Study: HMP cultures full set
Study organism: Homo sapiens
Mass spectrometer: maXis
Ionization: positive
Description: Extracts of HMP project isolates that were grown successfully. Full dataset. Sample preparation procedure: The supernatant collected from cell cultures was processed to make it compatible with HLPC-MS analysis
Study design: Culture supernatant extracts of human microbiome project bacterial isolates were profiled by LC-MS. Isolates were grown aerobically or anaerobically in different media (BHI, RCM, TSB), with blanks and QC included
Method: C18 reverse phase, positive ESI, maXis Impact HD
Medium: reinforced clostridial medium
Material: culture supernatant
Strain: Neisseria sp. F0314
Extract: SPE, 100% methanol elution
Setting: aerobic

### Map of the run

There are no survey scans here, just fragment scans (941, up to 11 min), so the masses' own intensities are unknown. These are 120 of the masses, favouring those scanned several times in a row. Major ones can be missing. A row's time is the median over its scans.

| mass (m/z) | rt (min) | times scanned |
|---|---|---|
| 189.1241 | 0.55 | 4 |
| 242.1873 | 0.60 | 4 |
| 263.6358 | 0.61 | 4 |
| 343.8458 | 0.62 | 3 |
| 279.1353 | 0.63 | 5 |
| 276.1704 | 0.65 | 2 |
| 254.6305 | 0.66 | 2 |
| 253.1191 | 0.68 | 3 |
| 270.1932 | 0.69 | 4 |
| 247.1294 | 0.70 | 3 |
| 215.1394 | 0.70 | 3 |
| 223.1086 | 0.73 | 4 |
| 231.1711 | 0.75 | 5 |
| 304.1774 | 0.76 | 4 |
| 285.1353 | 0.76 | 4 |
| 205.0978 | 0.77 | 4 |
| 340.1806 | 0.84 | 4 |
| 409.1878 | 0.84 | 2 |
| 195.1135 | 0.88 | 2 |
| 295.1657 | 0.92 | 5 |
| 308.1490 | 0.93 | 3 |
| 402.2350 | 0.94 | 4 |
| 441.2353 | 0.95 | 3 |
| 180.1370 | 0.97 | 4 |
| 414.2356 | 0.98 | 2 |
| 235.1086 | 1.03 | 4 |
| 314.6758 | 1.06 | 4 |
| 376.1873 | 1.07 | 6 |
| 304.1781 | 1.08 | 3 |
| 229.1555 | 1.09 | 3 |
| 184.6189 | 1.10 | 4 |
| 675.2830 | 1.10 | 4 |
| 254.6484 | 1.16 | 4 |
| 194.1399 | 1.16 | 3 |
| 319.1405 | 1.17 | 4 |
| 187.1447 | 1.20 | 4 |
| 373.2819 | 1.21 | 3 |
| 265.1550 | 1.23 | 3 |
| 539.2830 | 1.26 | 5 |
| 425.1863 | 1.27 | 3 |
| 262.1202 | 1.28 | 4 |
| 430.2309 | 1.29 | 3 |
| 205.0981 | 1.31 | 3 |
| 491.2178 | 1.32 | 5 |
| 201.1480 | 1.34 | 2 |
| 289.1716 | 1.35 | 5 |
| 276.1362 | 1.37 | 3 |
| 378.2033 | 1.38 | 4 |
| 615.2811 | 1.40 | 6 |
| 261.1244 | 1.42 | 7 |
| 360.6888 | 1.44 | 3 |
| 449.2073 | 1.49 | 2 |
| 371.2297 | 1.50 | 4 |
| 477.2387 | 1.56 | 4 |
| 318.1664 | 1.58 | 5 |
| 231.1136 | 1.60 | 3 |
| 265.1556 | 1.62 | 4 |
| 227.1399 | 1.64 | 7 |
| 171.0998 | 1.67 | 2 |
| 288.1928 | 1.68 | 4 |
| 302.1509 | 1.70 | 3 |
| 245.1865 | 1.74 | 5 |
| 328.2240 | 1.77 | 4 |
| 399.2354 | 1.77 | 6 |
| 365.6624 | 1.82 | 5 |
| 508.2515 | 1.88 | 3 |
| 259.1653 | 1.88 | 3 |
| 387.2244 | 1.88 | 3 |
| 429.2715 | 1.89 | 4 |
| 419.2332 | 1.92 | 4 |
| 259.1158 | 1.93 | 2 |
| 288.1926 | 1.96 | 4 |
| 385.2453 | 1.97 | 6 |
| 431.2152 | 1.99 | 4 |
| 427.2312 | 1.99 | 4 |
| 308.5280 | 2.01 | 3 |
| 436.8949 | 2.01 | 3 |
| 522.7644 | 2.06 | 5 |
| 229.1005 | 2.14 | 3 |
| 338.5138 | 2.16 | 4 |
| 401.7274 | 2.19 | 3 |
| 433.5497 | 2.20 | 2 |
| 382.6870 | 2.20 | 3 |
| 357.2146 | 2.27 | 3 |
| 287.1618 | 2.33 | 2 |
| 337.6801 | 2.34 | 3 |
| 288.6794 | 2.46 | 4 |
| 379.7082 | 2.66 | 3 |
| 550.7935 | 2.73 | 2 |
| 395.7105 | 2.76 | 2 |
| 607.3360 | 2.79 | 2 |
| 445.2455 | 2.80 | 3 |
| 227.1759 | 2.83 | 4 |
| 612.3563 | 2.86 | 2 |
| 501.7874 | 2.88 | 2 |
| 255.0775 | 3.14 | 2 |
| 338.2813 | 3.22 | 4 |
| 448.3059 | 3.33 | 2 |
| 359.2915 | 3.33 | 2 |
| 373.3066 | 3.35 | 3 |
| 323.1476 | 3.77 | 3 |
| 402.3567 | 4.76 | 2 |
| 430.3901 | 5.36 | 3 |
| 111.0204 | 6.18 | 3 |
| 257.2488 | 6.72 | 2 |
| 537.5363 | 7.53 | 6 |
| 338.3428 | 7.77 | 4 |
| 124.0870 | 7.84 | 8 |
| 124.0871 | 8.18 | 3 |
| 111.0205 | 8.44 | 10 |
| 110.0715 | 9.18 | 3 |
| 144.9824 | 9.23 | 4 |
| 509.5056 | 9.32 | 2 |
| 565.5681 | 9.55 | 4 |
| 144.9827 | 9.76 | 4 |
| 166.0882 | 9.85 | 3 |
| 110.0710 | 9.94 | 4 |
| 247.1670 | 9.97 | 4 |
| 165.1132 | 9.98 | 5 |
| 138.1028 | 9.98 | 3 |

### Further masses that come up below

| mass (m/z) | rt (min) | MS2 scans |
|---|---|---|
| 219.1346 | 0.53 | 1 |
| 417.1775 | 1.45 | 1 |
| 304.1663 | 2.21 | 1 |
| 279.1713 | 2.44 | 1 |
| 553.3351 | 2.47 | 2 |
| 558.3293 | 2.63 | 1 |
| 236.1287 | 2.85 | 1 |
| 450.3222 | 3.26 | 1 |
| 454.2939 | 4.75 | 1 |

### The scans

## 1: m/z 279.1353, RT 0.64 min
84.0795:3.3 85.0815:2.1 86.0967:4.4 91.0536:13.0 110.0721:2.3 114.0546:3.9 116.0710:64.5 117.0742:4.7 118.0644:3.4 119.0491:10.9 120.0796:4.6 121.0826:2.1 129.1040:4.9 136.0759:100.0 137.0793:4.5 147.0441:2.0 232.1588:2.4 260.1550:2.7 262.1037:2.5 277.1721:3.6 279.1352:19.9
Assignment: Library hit: tyrosyl-proline; C14H18N2O4; [M+H]+; NC(Cc1ccc(O)cc1)C(=O)N1CCCC1C(=O)O. (Carboxylic acids and derivatives).
Assigned peaks:
- 279.1352 C14H19N2O4+ (precursor)
- 147.0441 C9H7O2+
- 136.0759 C8H10NO+ tyrosine immonium
- 119.0491 C8H7O+
- 116.0710 C5H10NO2+
- 114.0546 C5H8NO2+
- 91.0536 C7H7+ benzyl/tropylium
- 86.0967 C5H12N+

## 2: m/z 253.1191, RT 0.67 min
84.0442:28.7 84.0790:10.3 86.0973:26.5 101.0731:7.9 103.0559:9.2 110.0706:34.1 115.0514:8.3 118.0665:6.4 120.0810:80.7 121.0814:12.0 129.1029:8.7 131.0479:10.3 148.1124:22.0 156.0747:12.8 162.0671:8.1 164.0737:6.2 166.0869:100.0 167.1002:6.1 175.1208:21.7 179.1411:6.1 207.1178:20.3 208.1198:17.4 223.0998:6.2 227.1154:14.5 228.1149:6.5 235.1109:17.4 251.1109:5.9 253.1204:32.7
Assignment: Likely Ser-phe, NC(CO)C(=O)NC(Cc1ccccc1)C(=O)O or a close isomer (C12H16N2O4, [M+H]+). Estimated probability 0.75. Likely class: Carboxylic acids and derivatives.
Assigned peaks:
- 253.1204 C12H17N2O4+ (precursor)
- 227.1154 C11H17NO4+•
- 208.1198 C11H16N2O2+•
- 166.0869 C9H12NO2+ (loss of C3H5NO2)
- 148.1124 C10H14N+
- 129.1029 C6H13N2O+
- 118.0665 C8H8N+
- 115.0514 C4H7N2O2+
- 86.0973 C5H12N+
- 84.0442 C4H6NO+
Chance of each structure for C12H16N2O4 [M+H]+:
- Ser-phe, NC(CO)C(=O)NC(Cc1ccccc1)C(=O)O, p=0.43
- none of these, p=0.57

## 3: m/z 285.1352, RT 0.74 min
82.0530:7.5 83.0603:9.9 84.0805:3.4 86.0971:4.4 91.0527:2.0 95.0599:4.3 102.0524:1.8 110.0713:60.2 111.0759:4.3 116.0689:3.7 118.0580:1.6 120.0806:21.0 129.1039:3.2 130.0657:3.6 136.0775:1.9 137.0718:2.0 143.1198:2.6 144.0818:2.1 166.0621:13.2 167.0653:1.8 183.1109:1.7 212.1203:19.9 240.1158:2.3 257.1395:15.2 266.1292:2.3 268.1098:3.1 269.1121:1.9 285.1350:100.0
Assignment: Tentatively CYCLO(-HIS-PHE), O=C1NC(Cc2cnc[nH]2)C(=O)NC1Cc1ccccc1 or a related isomer (C15H16N4O2, [M+H]+). Estimated probability 0.69. Likely class: Carboxylic acids and derivatives.
Assigned peaks:
- 285.1350 C15H17N4O2+ (precursor)
- 268.1098 C15H14N3O2+ (loss of NH3)
- 257.1395 C14H17N4O+ (loss of CO)
- 166.0621 C7H8N3O2+
- 130.0657 C9H8N+
- 110.0713 C5H8N3+
- 95.0599 C5H7N2+
- 86.0971 C5H12N+
- 84.0805 C5H10N+
- 83.0603 C4H7N2+

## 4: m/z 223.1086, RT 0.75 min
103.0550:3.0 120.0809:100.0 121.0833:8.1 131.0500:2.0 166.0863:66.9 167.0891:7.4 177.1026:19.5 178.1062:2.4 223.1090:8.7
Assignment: Glycyl-L-phenylalanine, C11H14N2O3, [M+H]+, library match (level 2). SMILES NCC(=O)NC(Cc1ccccc1)C(=O)O.
Assigned peaks:
- 223.1090 C11H15N2O3+ (precursor)
- 177.1026 C10H13N2O+ (loss of CH2O2)
- 166.0863 C9H12NO2+ (loss of C2H3NO)
- 131.0500 C9H7O+ (loss of C2H8N2O2)
- 103.0550 C8H7+

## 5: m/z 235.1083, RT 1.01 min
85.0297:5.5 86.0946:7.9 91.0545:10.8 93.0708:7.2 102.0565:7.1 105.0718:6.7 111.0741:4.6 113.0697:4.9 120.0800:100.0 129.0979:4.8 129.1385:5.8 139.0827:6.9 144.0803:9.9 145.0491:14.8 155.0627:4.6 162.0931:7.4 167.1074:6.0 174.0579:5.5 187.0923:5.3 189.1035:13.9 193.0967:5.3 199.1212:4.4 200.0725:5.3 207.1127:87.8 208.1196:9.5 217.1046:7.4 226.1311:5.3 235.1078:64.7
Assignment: Tentatively CYCLO(-PHE-SER), O=C1NC(Cc2ccccc2)C(=O)NC1CO or a related isomer (C12H14N2O3, [M+H]+). Estimated probability 0.70. Likely class: Carboxylic acids and derivatives.
Assigned peaks:
- 235.1078 C12H15N2O3+ (precursor)
- 207.1127 C11H15N2O2+ (loss of CO)
- 200.0725 C12H10NO2+ (loss of H2O + NH3)
- 193.0967 C10H13N2O2+ (loss of C2H2O)
- 189.1035 C11H13N2O+ (loss of CH2O2)
- 167.1074 C10H15O2+ (loss of C2N2O)
- 144.0803 C10H10N+ (loss of C2H5NO3)
- 93.0708 C7H9+
- 91.0545 C7H7+
- 85.0297 C4H5O2+

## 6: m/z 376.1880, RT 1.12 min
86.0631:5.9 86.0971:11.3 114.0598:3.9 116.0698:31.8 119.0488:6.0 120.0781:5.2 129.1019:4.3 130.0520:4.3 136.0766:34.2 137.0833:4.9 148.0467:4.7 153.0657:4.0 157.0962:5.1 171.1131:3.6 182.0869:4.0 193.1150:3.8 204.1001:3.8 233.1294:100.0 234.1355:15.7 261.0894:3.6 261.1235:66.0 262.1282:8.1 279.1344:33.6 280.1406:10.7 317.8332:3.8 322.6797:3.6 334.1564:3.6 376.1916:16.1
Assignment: Likely Pro-Tyr-Pro, O=C(NC(Cc1ccc(O)cc1)C(=O)N1CCCC1C(=O)O)C1CCCN1 or a close isomer (C19H25N3O5, [M+H]+). Estimated probability 0.72.
Assigned peaks:
- 376.1916 C19H26N3O5+ (precursor)
- 279.1344 C14H19N2O4+ (loss of C5H7NO)
- 261.1235 C14H17N2O3+
- 233.1294 C13H17N2O2+
- 157.0962 C7H13N2O2+
- 153.0657 C7H9N2O2+
- 136.0766 C8H10NO+
- 129.1019 C6H13N2O+
- 119.0488 C8H7O+
- 116.0698 C5H10NO2+
- 86.0971 C5H12N+

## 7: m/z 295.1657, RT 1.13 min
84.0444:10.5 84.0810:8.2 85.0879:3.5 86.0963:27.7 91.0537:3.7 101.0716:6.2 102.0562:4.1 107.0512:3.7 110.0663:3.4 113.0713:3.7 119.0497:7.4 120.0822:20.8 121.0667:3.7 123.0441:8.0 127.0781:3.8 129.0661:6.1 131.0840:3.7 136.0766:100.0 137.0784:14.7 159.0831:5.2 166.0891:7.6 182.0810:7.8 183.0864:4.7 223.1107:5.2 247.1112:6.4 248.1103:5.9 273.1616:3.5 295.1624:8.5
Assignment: C15H22N2O4, [M+H]+: H-Tyr-Leu-OH or an isomer (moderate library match). c1cc(CC(N)C(=O)NC(CC(C)C)C(=O)O)ccc1O.
Assigned peaks:
- 295.1624 C15H23N2O4+ (precursor)
- 136.0766 C8H10NO+
- 119.0497 C8H7O+
- 91.0537 C7H7+
- 86.0963 C5H12N+
- 84.0810 C5H10N+
- 84.0444 C4H6NO+

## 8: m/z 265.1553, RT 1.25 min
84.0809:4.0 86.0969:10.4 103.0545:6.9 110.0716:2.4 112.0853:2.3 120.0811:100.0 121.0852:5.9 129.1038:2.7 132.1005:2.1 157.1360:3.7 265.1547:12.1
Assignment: [M+H]+ of C14H20N2O3. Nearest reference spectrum Phenylalanylvaline, CC(C)C(NC(=O)C(N)Cc1ccccc1)C(=O)O; the fit is partial, so an isomer is as likely. (Organic acids and derivatives > Carboxylic acids and derivatives).
Assigned peaks:
- 265.1547 C14H21N2O3+ (precursor)
- 103.0545 C8H7+
- 86.0969 C5H12N+
- 84.0809 C5H10N+

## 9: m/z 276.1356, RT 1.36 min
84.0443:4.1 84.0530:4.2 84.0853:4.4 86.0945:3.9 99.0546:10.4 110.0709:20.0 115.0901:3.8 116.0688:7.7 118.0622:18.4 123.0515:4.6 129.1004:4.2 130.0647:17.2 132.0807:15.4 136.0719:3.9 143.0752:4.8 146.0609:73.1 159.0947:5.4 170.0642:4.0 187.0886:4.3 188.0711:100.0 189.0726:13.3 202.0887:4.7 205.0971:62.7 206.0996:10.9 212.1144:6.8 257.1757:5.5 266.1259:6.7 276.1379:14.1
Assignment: Tentatively Alanyl-tryptophan, CC(N)C(=O)NC(Cc1c[nH]c2ccccc12)C(=O)O or a related isomer (C14H17N3O3, [M+H]+). Estimated probability 0.57. Likely class: Carboxylic acids and derivatives.
Assigned peaks:
- 276.1379 C14H18N3O3+ (precursor)
- 205.0971 C11H13N2O2+ (loss of C3H5NO)
- 188.0711 C11H10NO2+ (loss of C3H8N2O)
- 146.0609 C9H8NO+
- 132.0807 C9H10N+
- 130.0647 C9H8N+
- 118.0622 C3H8N3O2+
- 110.0709 C5H8N3+
- 99.0546 C4H7N2O+
- 84.0443 C4H6NO+

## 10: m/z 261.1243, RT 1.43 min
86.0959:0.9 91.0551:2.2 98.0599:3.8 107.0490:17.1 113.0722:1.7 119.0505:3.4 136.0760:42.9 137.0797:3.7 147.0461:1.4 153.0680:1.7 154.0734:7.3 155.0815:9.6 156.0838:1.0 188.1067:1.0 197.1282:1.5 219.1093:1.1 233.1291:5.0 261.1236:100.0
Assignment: Formula C14H16N2O3, ion [M+H]+. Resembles cyclo(tyrosyl-prolyl) (O=C1C(Cc2ccc(O)cc2)N=C(O)C2CCCN12) but not peak for peak; possibly an isomer.
Assigned peaks:
- 261.1236 C14H17N2O3+ (precursor)
- 233.1291 C13H17N2O2+ (loss of CO)
- 188.1067 C12H14NO+ (loss of C2H3NO2)
- 155.0815 C7H11N2O2+
- 154.0734 C7H10N2O2+•
- 136.0760 C8H10NO+
- 119.0505 C8H7O+
- 113.0722 C5H9N2O+
- 107.0490 C7H7O+
- 98.0599 C5H8NO+
- 91.0551 C7H7+

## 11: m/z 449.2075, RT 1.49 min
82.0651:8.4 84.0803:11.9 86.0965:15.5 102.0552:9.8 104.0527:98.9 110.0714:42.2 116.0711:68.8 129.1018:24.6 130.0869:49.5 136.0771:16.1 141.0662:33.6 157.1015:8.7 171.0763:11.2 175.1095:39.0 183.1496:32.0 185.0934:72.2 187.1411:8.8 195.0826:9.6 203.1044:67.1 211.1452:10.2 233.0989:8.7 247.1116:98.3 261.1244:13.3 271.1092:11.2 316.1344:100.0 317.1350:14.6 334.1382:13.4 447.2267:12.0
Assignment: Tentatively CSCCC(NC(=O)C(NC(=O)C(N)C(C)O)C(C)O)C(=O)N1CCCC1C(=O)O or a related isomer (C18H32N4O7S, [M+H]+). Estimated probability 0.54. Likely class: Carboxylic acids and derivatives.
Assigned peaks:
- 334.1382 C16H20N3O5+
- 316.1344 C13H22N3O4S+
- 247.1116 C10H19N2O3S+
- 233.0989 C14H17OS+
- 211.1452 C11H19N2O2+
- 203.1044 C8H15N2O4+
- 185.0934 C8H13N2O3+
- 183.1496 C10H19N2O+
- 175.1095 C10H13N3+•
- 171.0763 C7H11N2O3+
- 157.1015 C12H13+
- 141.0662 C6H9N2O2+
- 136.0771 C8H10NO+
- 130.0869 C6H12NO2+
- 129.1018 C6H13N2O+
- 116.0711 C5H10NO2+
- 110.0714 C5H8N3+
- 104.0527 C4H10NS+
- 102.0552 C4H8NO2+
- 86.0965 C5H12N+
- 84.0803 C5H10N+
- 82.0651 C5H8N+

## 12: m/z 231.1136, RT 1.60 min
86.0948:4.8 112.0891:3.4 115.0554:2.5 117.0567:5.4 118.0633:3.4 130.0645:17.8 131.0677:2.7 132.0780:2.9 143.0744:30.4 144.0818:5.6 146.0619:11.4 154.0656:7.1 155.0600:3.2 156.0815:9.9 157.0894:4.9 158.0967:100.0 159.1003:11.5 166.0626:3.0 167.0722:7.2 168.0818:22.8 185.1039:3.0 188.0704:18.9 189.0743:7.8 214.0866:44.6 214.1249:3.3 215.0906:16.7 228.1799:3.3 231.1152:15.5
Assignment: [M+H]+ of C13H14N2O2. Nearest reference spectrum Tetrahydroharman-3-carboxylic acid, CC1NC(C(=O)O)Cc2c1[nH]c1ccccc21; the fit is partial, so an isomer is as likely.
Assigned peaks:
- 231.1152 C13H15N2O2+ (precursor)
- 214.0866 C13H12NO2+ (loss of NH3)
- 188.0704 C11H10NO2+ (loss of C2H5N)
- 168.0818 C12H10N+ (loss of CH5NO2)
- 158.0967 C11H12N+ (loss of C2H3NO2)
- 156.0815 C11H10N+ (loss of C2H5NO2)
- 154.0656 C11H8N+ (loss of C2H7NO2)
- 144.0818 C10H10N+ (loss of C3H5NO2)
- 143.0744 C10H9N+•
- 130.0645 C9H8N+
- 115.0554 C9H7+

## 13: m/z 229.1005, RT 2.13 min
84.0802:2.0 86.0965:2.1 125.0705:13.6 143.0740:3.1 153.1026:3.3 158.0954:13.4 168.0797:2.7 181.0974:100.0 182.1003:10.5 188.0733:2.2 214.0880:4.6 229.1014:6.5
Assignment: Tentatively cyclo(methionylpropyl), CSCCC1NC(=O)C2CCCN2C1=O or a related isomer (C10H16N2O2S, [M+H]+). Estimated probability 0.64. Likely class: Carboxylic acids and derivatives.
Assigned peaks:
- 229.1014 C10H17N2O2S+ (precursor)
- 181.0974 C9H13N2O2+ (loss of CH4S)
- 125.0705 C6H9N2O+

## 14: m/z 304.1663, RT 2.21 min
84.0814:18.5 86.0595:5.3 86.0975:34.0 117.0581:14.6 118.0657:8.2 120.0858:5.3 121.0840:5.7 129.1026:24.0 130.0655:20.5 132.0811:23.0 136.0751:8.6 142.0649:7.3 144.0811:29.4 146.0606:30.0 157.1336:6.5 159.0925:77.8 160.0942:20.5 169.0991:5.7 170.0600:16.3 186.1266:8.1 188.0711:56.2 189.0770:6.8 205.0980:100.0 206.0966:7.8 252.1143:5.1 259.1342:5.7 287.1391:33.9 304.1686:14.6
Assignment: Tentatively tryptophylvaline, CC(C)C(NC(=O)C(N)Cc1c[nH]c2ccccc12)C(=O)O or a related isomer (C16H21N3O3, [M+H]+). Estimated probability 0.54. Likely class: Carboxylic acids and derivatives.
Assigned peaks:
- 304.1686 C16H22N3O3+ (precursor)
- 287.1391 C16H19N2O3+ (loss of NH3)
- 252.1143 C15H14N3O+
- 206.0966 C15H12N+
- 205.0980 C11H13N2O2+ (loss of C5H9NO)
- 188.0711 C11H10NO2+
- 170.0600 C11H8NO+
- 159.0925 C10H11N2+
- 157.1336 C8H17N2O+
- 146.0606 C9H8NO+
- 144.0811 C10H10N+
- 142.0649 C10H8N+
- 136.0751 C8H10NO+
- 132.0811 C9H10N+
- 130.0655 C9H8N+
- 129.1026 C6H13N2O+
- 118.0657 C8H8N+
- 117.0581 C8H7N+•
- 86.0975 C5H12N+
- 86.0595 C4H8NO+
- 84.0814 C5H10N+

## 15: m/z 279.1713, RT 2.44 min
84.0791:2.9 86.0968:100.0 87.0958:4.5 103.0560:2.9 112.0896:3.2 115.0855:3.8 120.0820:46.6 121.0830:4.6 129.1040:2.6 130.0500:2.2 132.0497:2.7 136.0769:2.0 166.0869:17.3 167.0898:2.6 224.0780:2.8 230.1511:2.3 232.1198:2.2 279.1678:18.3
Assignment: Formula C15H22N2O3, ion [M+H]+. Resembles H-Leu-Phe-OH (CC(C)CC(N)C(=O)NC(Cc1ccccc1)C(=O)O) but not peak for peak; possibly an isomer. (Organic acids and derivatives / Carboxylic acids and derivatives).
Assigned peaks:
- 279.1678 C15H23N2O3+ (precursor)
- 166.0869 C9H12NO2+
- 136.0769 C8H10NO+
- 86.0968 C5H12N+

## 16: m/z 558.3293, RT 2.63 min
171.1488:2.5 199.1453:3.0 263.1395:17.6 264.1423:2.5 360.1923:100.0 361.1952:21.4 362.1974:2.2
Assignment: Likely CC(C)C(N)C(=O)NC(C(=O)N1CCCC1C(=O)N1CCCC1C(=O)NC(Cc1ccccc1)C(=O)O)C(C)C or a close isomer (C29H43N5O6, [M+H]+). Estimated probability 0.78.
Assigned peaks:
- 360.1923 C19H26N3O4+
- 263.1395 C14H19N2O3+

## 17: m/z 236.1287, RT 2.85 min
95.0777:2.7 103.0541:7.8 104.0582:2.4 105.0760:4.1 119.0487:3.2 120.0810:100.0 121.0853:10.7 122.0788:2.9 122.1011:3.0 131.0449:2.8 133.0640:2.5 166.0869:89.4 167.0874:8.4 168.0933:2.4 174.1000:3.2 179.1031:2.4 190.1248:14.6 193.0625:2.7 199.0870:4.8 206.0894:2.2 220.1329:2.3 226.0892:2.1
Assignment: [M+H]+, C13H17NO3, CCCC(=O)NC(Cc1ccccc1)C(=O)O, Phe-C4:0 [level 2].
Assigned peaks:
- 166.0869 C9H12NO2+ (loss of C4H6O)
- 103.0541 C8H7+

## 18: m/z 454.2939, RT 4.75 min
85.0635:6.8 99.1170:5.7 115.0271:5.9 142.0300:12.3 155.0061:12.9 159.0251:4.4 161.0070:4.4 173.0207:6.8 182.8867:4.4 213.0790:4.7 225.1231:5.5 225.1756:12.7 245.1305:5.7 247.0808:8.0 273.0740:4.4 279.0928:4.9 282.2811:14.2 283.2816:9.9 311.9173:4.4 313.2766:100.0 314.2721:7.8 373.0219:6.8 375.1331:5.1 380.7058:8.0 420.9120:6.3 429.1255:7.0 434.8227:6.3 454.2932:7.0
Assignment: Lipid: LPE 16:0 (C21H44NO7P, [M+H]+).
Assigned peaks:
- 454.2932 C21H45NO7P+ (precursor)
- 313.2766 C19H37O3+
- 282.2811 C18H36NO+
- 245.1305 C12H22O3P+
- 173.0207 C3H10O6P+
- 99.1170 C7H15+

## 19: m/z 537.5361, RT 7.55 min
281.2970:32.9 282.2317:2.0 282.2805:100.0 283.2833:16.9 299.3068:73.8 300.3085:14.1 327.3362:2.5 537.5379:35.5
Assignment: Tentatively N-[2-(hexadecanoylamino)ethyl]hexadecanamide, CCCCCCCCCCCCCCCC(=O)NCCNC(=O)CCCCCCCCCCCCCCC or a related isomer (C34H68N2O2, [M+H]+). Estimated probability 0.68. Likely class: Fatty Acyls.
Assigned peaks:
- 537.5379 C34H69N2O2+ (precursor)
- 299.3068 C18H39N2O+
- 282.2805 C18H36NO+
- 281.2970 C18H37N2+

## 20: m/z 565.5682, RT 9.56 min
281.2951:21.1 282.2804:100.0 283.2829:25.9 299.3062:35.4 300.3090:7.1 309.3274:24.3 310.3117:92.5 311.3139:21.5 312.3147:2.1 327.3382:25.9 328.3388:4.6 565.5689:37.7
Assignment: Likely N-[2-(hexadecanoylamino)ethyl]octadecanamide, CCCCCCCCCCCCCCCCCC(=O)NCCNC(=O)CCCCCCCCCCCCCCC or a close isomer (C36H72N2O2, [M+H]+). Estimated probability 0.73. Likely class: Fatty Acyls.
Assigned peaks:
- 565.5689 C36H73N2O2+ (precursor)
- 327.3382 C20H43N2O+
- 310.3117 C20H40NO+
- 309.3274 C20H41N2+
- 299.3062 C18H39N2O+
- 282.2804 C18H36NO+
- 281.2951 C18H37N2+

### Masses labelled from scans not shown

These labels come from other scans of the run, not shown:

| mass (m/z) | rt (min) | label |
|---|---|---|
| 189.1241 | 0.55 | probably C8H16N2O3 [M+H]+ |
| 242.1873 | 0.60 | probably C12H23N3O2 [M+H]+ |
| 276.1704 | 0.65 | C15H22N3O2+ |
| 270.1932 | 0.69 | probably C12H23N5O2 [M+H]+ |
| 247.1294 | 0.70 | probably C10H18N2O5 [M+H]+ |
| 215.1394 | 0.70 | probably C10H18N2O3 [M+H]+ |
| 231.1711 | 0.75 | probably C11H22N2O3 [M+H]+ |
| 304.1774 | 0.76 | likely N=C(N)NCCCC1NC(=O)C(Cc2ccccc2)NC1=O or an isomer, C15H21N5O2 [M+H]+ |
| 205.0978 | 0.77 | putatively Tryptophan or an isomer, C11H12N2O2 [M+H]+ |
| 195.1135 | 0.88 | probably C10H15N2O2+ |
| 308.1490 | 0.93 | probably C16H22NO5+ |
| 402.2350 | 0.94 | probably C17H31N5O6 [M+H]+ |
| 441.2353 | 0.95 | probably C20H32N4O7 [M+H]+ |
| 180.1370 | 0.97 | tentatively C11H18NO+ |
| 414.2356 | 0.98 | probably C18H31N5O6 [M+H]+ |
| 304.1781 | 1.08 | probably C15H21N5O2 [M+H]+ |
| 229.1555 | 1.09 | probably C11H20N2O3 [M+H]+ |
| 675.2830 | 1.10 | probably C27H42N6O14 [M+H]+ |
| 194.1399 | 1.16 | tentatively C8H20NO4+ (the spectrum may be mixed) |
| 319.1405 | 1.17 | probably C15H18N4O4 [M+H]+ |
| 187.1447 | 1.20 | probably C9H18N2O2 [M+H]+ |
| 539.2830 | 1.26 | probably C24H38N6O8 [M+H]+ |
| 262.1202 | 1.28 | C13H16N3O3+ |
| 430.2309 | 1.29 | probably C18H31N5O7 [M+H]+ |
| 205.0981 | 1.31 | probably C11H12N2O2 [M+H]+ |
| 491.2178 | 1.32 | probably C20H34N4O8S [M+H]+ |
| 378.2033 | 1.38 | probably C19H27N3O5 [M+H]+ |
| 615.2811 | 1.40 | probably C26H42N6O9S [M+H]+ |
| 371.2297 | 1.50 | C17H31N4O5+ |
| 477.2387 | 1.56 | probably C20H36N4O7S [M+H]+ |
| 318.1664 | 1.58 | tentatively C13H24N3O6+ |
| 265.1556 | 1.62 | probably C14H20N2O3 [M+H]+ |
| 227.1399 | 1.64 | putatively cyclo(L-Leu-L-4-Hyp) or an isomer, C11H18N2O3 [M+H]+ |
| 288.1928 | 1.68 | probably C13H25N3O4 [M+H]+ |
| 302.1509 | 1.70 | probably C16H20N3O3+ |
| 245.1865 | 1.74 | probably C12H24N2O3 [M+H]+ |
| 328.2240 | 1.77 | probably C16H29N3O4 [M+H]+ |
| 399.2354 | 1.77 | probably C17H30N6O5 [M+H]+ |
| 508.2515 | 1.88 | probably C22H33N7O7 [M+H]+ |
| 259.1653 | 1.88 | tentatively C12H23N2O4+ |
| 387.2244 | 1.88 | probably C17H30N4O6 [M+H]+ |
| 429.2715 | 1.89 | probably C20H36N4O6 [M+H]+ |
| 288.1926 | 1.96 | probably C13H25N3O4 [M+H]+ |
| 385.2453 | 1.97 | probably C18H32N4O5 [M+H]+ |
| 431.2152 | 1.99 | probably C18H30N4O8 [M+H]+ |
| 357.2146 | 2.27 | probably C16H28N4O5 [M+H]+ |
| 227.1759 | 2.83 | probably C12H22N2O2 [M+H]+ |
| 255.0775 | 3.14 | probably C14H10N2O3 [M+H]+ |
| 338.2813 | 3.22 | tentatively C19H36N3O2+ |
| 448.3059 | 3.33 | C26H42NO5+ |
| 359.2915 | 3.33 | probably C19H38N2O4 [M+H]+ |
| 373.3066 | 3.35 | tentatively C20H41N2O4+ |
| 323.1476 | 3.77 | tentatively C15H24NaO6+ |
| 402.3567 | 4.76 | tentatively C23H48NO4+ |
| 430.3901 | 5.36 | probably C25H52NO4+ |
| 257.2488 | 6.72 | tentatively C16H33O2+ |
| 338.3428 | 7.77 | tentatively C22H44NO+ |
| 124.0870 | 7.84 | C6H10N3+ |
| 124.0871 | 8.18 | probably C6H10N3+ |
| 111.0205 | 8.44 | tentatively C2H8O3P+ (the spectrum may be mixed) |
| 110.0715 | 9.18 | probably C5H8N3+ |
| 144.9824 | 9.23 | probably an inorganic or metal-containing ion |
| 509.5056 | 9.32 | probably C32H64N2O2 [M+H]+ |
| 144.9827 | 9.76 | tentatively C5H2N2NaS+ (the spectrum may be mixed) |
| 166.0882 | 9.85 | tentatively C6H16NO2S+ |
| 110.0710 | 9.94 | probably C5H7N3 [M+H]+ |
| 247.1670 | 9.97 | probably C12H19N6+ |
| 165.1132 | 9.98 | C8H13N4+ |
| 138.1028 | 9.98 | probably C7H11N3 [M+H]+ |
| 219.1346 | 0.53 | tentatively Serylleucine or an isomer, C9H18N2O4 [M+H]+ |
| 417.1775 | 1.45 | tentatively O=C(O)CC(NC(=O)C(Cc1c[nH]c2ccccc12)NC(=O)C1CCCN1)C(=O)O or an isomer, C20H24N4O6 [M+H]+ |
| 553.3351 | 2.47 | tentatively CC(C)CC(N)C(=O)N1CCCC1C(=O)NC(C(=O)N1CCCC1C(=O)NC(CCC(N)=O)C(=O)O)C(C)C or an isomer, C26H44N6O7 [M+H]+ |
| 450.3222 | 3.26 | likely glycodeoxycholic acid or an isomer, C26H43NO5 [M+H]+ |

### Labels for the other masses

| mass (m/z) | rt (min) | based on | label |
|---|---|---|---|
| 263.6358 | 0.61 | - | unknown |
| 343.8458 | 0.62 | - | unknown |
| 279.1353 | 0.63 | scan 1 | putatively tyrosyl-proline, C14H18N2O4 [M+H]+ |
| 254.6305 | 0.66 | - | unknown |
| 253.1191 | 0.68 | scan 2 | likely Ser-phe or an isomer, C12H16N2O4 [M+H]+ |
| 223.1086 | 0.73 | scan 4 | putatively Glycyl-L-phenylalanine, C11H14N2O3 [M+H]+ |
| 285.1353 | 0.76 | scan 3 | tentatively CYCLO(-HIS-PHE) or an isomer, C15H16N4O2 [M+H]+ |
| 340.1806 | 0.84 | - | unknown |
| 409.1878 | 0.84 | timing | probably [2M+H]+ of the molecule that gives 205.0978 (putatively Tryptophan or an isomer) |
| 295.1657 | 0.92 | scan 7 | tentatively H-Tyr-Leu-OH or an isomer, C15H22N2O4 [M+H]+ |
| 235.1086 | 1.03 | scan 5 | tentatively CYCLO(-PHE-SER) or an isomer, C12H14N2O3 [M+H]+ |
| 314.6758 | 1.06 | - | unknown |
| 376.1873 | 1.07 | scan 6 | likely Pro-Tyr-Pro or an isomer, C19H25N3O5 [M+H]+ |
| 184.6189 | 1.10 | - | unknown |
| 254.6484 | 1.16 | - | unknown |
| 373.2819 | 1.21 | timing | probably [2M+H]+ of the molecule that gives 187.1447 (C9H18N2O2) |
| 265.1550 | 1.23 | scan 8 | tentatively Phenylalanylvaline or an isomer, C14H20N2O3 [M+H]+ |
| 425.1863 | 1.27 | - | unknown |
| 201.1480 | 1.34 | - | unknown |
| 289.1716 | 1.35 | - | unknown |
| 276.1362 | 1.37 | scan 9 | tentatively Alanyl-tryptophan or an isomer, C14H17N3O3 [M+H]+ |
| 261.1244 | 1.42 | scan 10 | tentatively cyclo(tyrosyl-prolyl) or an isomer, C14H16N2O3 [M+H]+ |
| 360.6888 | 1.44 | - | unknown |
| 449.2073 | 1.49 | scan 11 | tentatively CSCCC(NC(=O)C(NC(=O)C(N)C(C)O)C(C)O)C(=O)N1CCCC1C(=O)O or an isomer, C18H32N4O7S [M+H]+ |
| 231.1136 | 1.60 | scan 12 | tentatively Tetrahydroharman-3-carboxylic acid or an isomer, C13H14N2O2 [M+H]+ |
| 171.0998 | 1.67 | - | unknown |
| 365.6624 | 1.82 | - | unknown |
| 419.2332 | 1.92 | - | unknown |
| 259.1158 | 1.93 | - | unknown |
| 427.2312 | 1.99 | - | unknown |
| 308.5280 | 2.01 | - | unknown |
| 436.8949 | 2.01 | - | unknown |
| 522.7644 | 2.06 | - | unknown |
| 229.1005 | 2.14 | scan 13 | tentatively cyclo(methionylpropyl) or an isomer, C10H16N2O2S [M+H]+ |
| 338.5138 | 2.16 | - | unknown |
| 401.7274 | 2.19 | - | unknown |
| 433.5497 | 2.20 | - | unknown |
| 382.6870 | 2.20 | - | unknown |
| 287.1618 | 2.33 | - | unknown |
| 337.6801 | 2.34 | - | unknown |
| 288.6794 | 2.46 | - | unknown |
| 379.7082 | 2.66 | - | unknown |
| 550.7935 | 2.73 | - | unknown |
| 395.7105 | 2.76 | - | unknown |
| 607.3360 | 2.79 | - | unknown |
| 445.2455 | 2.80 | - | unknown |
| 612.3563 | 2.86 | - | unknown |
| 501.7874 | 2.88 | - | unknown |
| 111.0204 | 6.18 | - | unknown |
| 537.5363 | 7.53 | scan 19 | tentatively N-[2-(hexadecanoylamino)ethyl]hexadecanamide or an isomer, C34H68N2O2 [M+H]+, usually a lab contaminant |
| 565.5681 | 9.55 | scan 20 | likely N-[2-(hexadecanoylamino)ethyl]octadecanamide or an isomer, C36H72N2O2 [M+H]+, usually a lab contaminant |
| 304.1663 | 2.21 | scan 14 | tentatively tryptophylvaline or an isomer, C16H21N3O3 [M+H]+ |
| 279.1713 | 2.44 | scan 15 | tentatively H-Leu-Phe-OH or an isomer, C15H22N2O3 [M+H]+ |
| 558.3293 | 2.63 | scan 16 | likely CC(C)C(N)C(=O)NC(C(=O)N1CCCC1C(=O)N1CCCC1C(=O)NC(Cc1ccccc1)C(=O)O)C(C)C or an isomer, C29H43N5O6 [M+H]+ |
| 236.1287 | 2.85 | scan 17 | putatively Phe-C4:0, C13H17NO3 [M+H]+ |
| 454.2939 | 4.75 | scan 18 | LPE 16:0, C21H44NO7P [M+H]+ |

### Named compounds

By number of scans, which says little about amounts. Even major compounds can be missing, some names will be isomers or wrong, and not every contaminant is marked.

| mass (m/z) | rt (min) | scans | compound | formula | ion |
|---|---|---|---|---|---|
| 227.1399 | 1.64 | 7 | putatively cyclo(L-Leu-L-4-Hyp) or an isomer | C11H18N2O3 | [M+H]+ |
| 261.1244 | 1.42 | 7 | tentatively cyclo(tyrosyl-prolyl) or an isomer | C14H16N2O3 | [M+H]+ |
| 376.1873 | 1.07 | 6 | likely Pro-Tyr-Pro or an isomer | C19H25N3O5 | [M+H]+ |
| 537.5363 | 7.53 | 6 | tentatively N-[2-(hexadecanoylamino)ethyl]hexadecanamide or an isomer, usually a lab contaminant | C34H68N2O2 | [M+H]+ |
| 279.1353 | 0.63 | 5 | putatively tyrosyl-proline | C14H18N2O4 | [M+H]+ |
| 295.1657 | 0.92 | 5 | tentatively H-Tyr-Leu-OH or an isomer | C15H22N2O4 | [M+H]+ |
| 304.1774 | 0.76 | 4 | likely N=C(N)NCCCC1NC(=O)C(Cc2ccccc2)NC1=O or an isomer | C15H21N5O2 | [M+H]+ |
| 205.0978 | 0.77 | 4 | putatively Tryptophan or an isomer | C11H12N2O2 | [M+H]+ |
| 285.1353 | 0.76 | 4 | tentatively CYCLO(-HIS-PHE) or an isomer | C15H16N4O2 | [M+H]+ |
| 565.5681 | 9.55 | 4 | likely N-[2-(hexadecanoylamino)ethyl]octadecanamide or an isomer, usually a lab contaminant | C36H72N2O2 | [M+H]+ |
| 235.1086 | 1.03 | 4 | tentatively CYCLO(-PHE-SER) or an isomer | C12H14N2O3 | [M+H]+ |
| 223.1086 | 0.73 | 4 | putatively Glycyl-L-phenylalanine | C11H14N2O3 | [M+H]+ |
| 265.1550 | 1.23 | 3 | tentatively Phenylalanylvaline or an isomer | C14H20N2O3 | [M+H]+ |
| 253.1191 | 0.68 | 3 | likely Ser-phe or an isomer | C12H16N2O4 | [M+H]+ |
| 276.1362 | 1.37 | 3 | tentatively Alanyl-tryptophan or an isomer | C14H17N3O3 | [M+H]+ |
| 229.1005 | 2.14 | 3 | tentatively cyclo(methionylpropyl) or an isomer | C10H16N2O2S | [M+H]+ |
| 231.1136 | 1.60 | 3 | tentatively Tetrahydroharman-3-carboxylic acid or an isomer | C13H14N2O2 | [M+H]+ |
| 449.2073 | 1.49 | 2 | tentatively CSCCC(NC(=O)C(NC(=O)C(N)C(C)O)C(C)O)C(=O)N1CCCC1C(=O)O or an isomer | C18H32N4O7S | [M+H]+ |
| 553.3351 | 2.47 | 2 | tentatively CC(C)CC(N)C(=O)N1CCCC1C(=O)NC(C(=O)N1CCCC1C(=O)NC(CCC(N)=O)C(=O)O)C(C)C or an isomer | C26H44N6O7 | [M+H]+ |
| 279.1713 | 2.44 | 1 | tentatively H-Leu-Phe-OH or an isomer | C15H22N2O3 | [M+H]+ |
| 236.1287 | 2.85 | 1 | putatively Phe-C4:0 | C13H17NO3 | [M+H]+ |
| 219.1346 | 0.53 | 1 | tentatively Serylleucine or an isomer | C9H18N2O4 | [M+H]+ |
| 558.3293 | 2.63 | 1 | likely CC(C)C(N)C(=O)NC(C(=O)N1CCCC1C(=O)N1CCCC1C(=O)NC(Cc1ccccc1)C(=O)O)C(C)C or an isomer | C29H43N5O6 | [M+H]+ |
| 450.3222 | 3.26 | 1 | likely glycodeoxycholic acid or an isomer | C26H43NO5 | [M+H]+ |
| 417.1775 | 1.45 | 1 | tentatively O=C(O)CC(NC(=O)C(Cc1c[nH]c2ccccc12)NC(=O)C1CCCN1)C(=O)O or an isomer | C20H24N4O6 | [M+H]+ |
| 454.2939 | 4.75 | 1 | LPE 16:0 | C21H44NO7P | [M+H]+ |
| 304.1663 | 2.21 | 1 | tentatively tryptophylvaline or an isomer | C16H21N3O3 | [M+H]+ |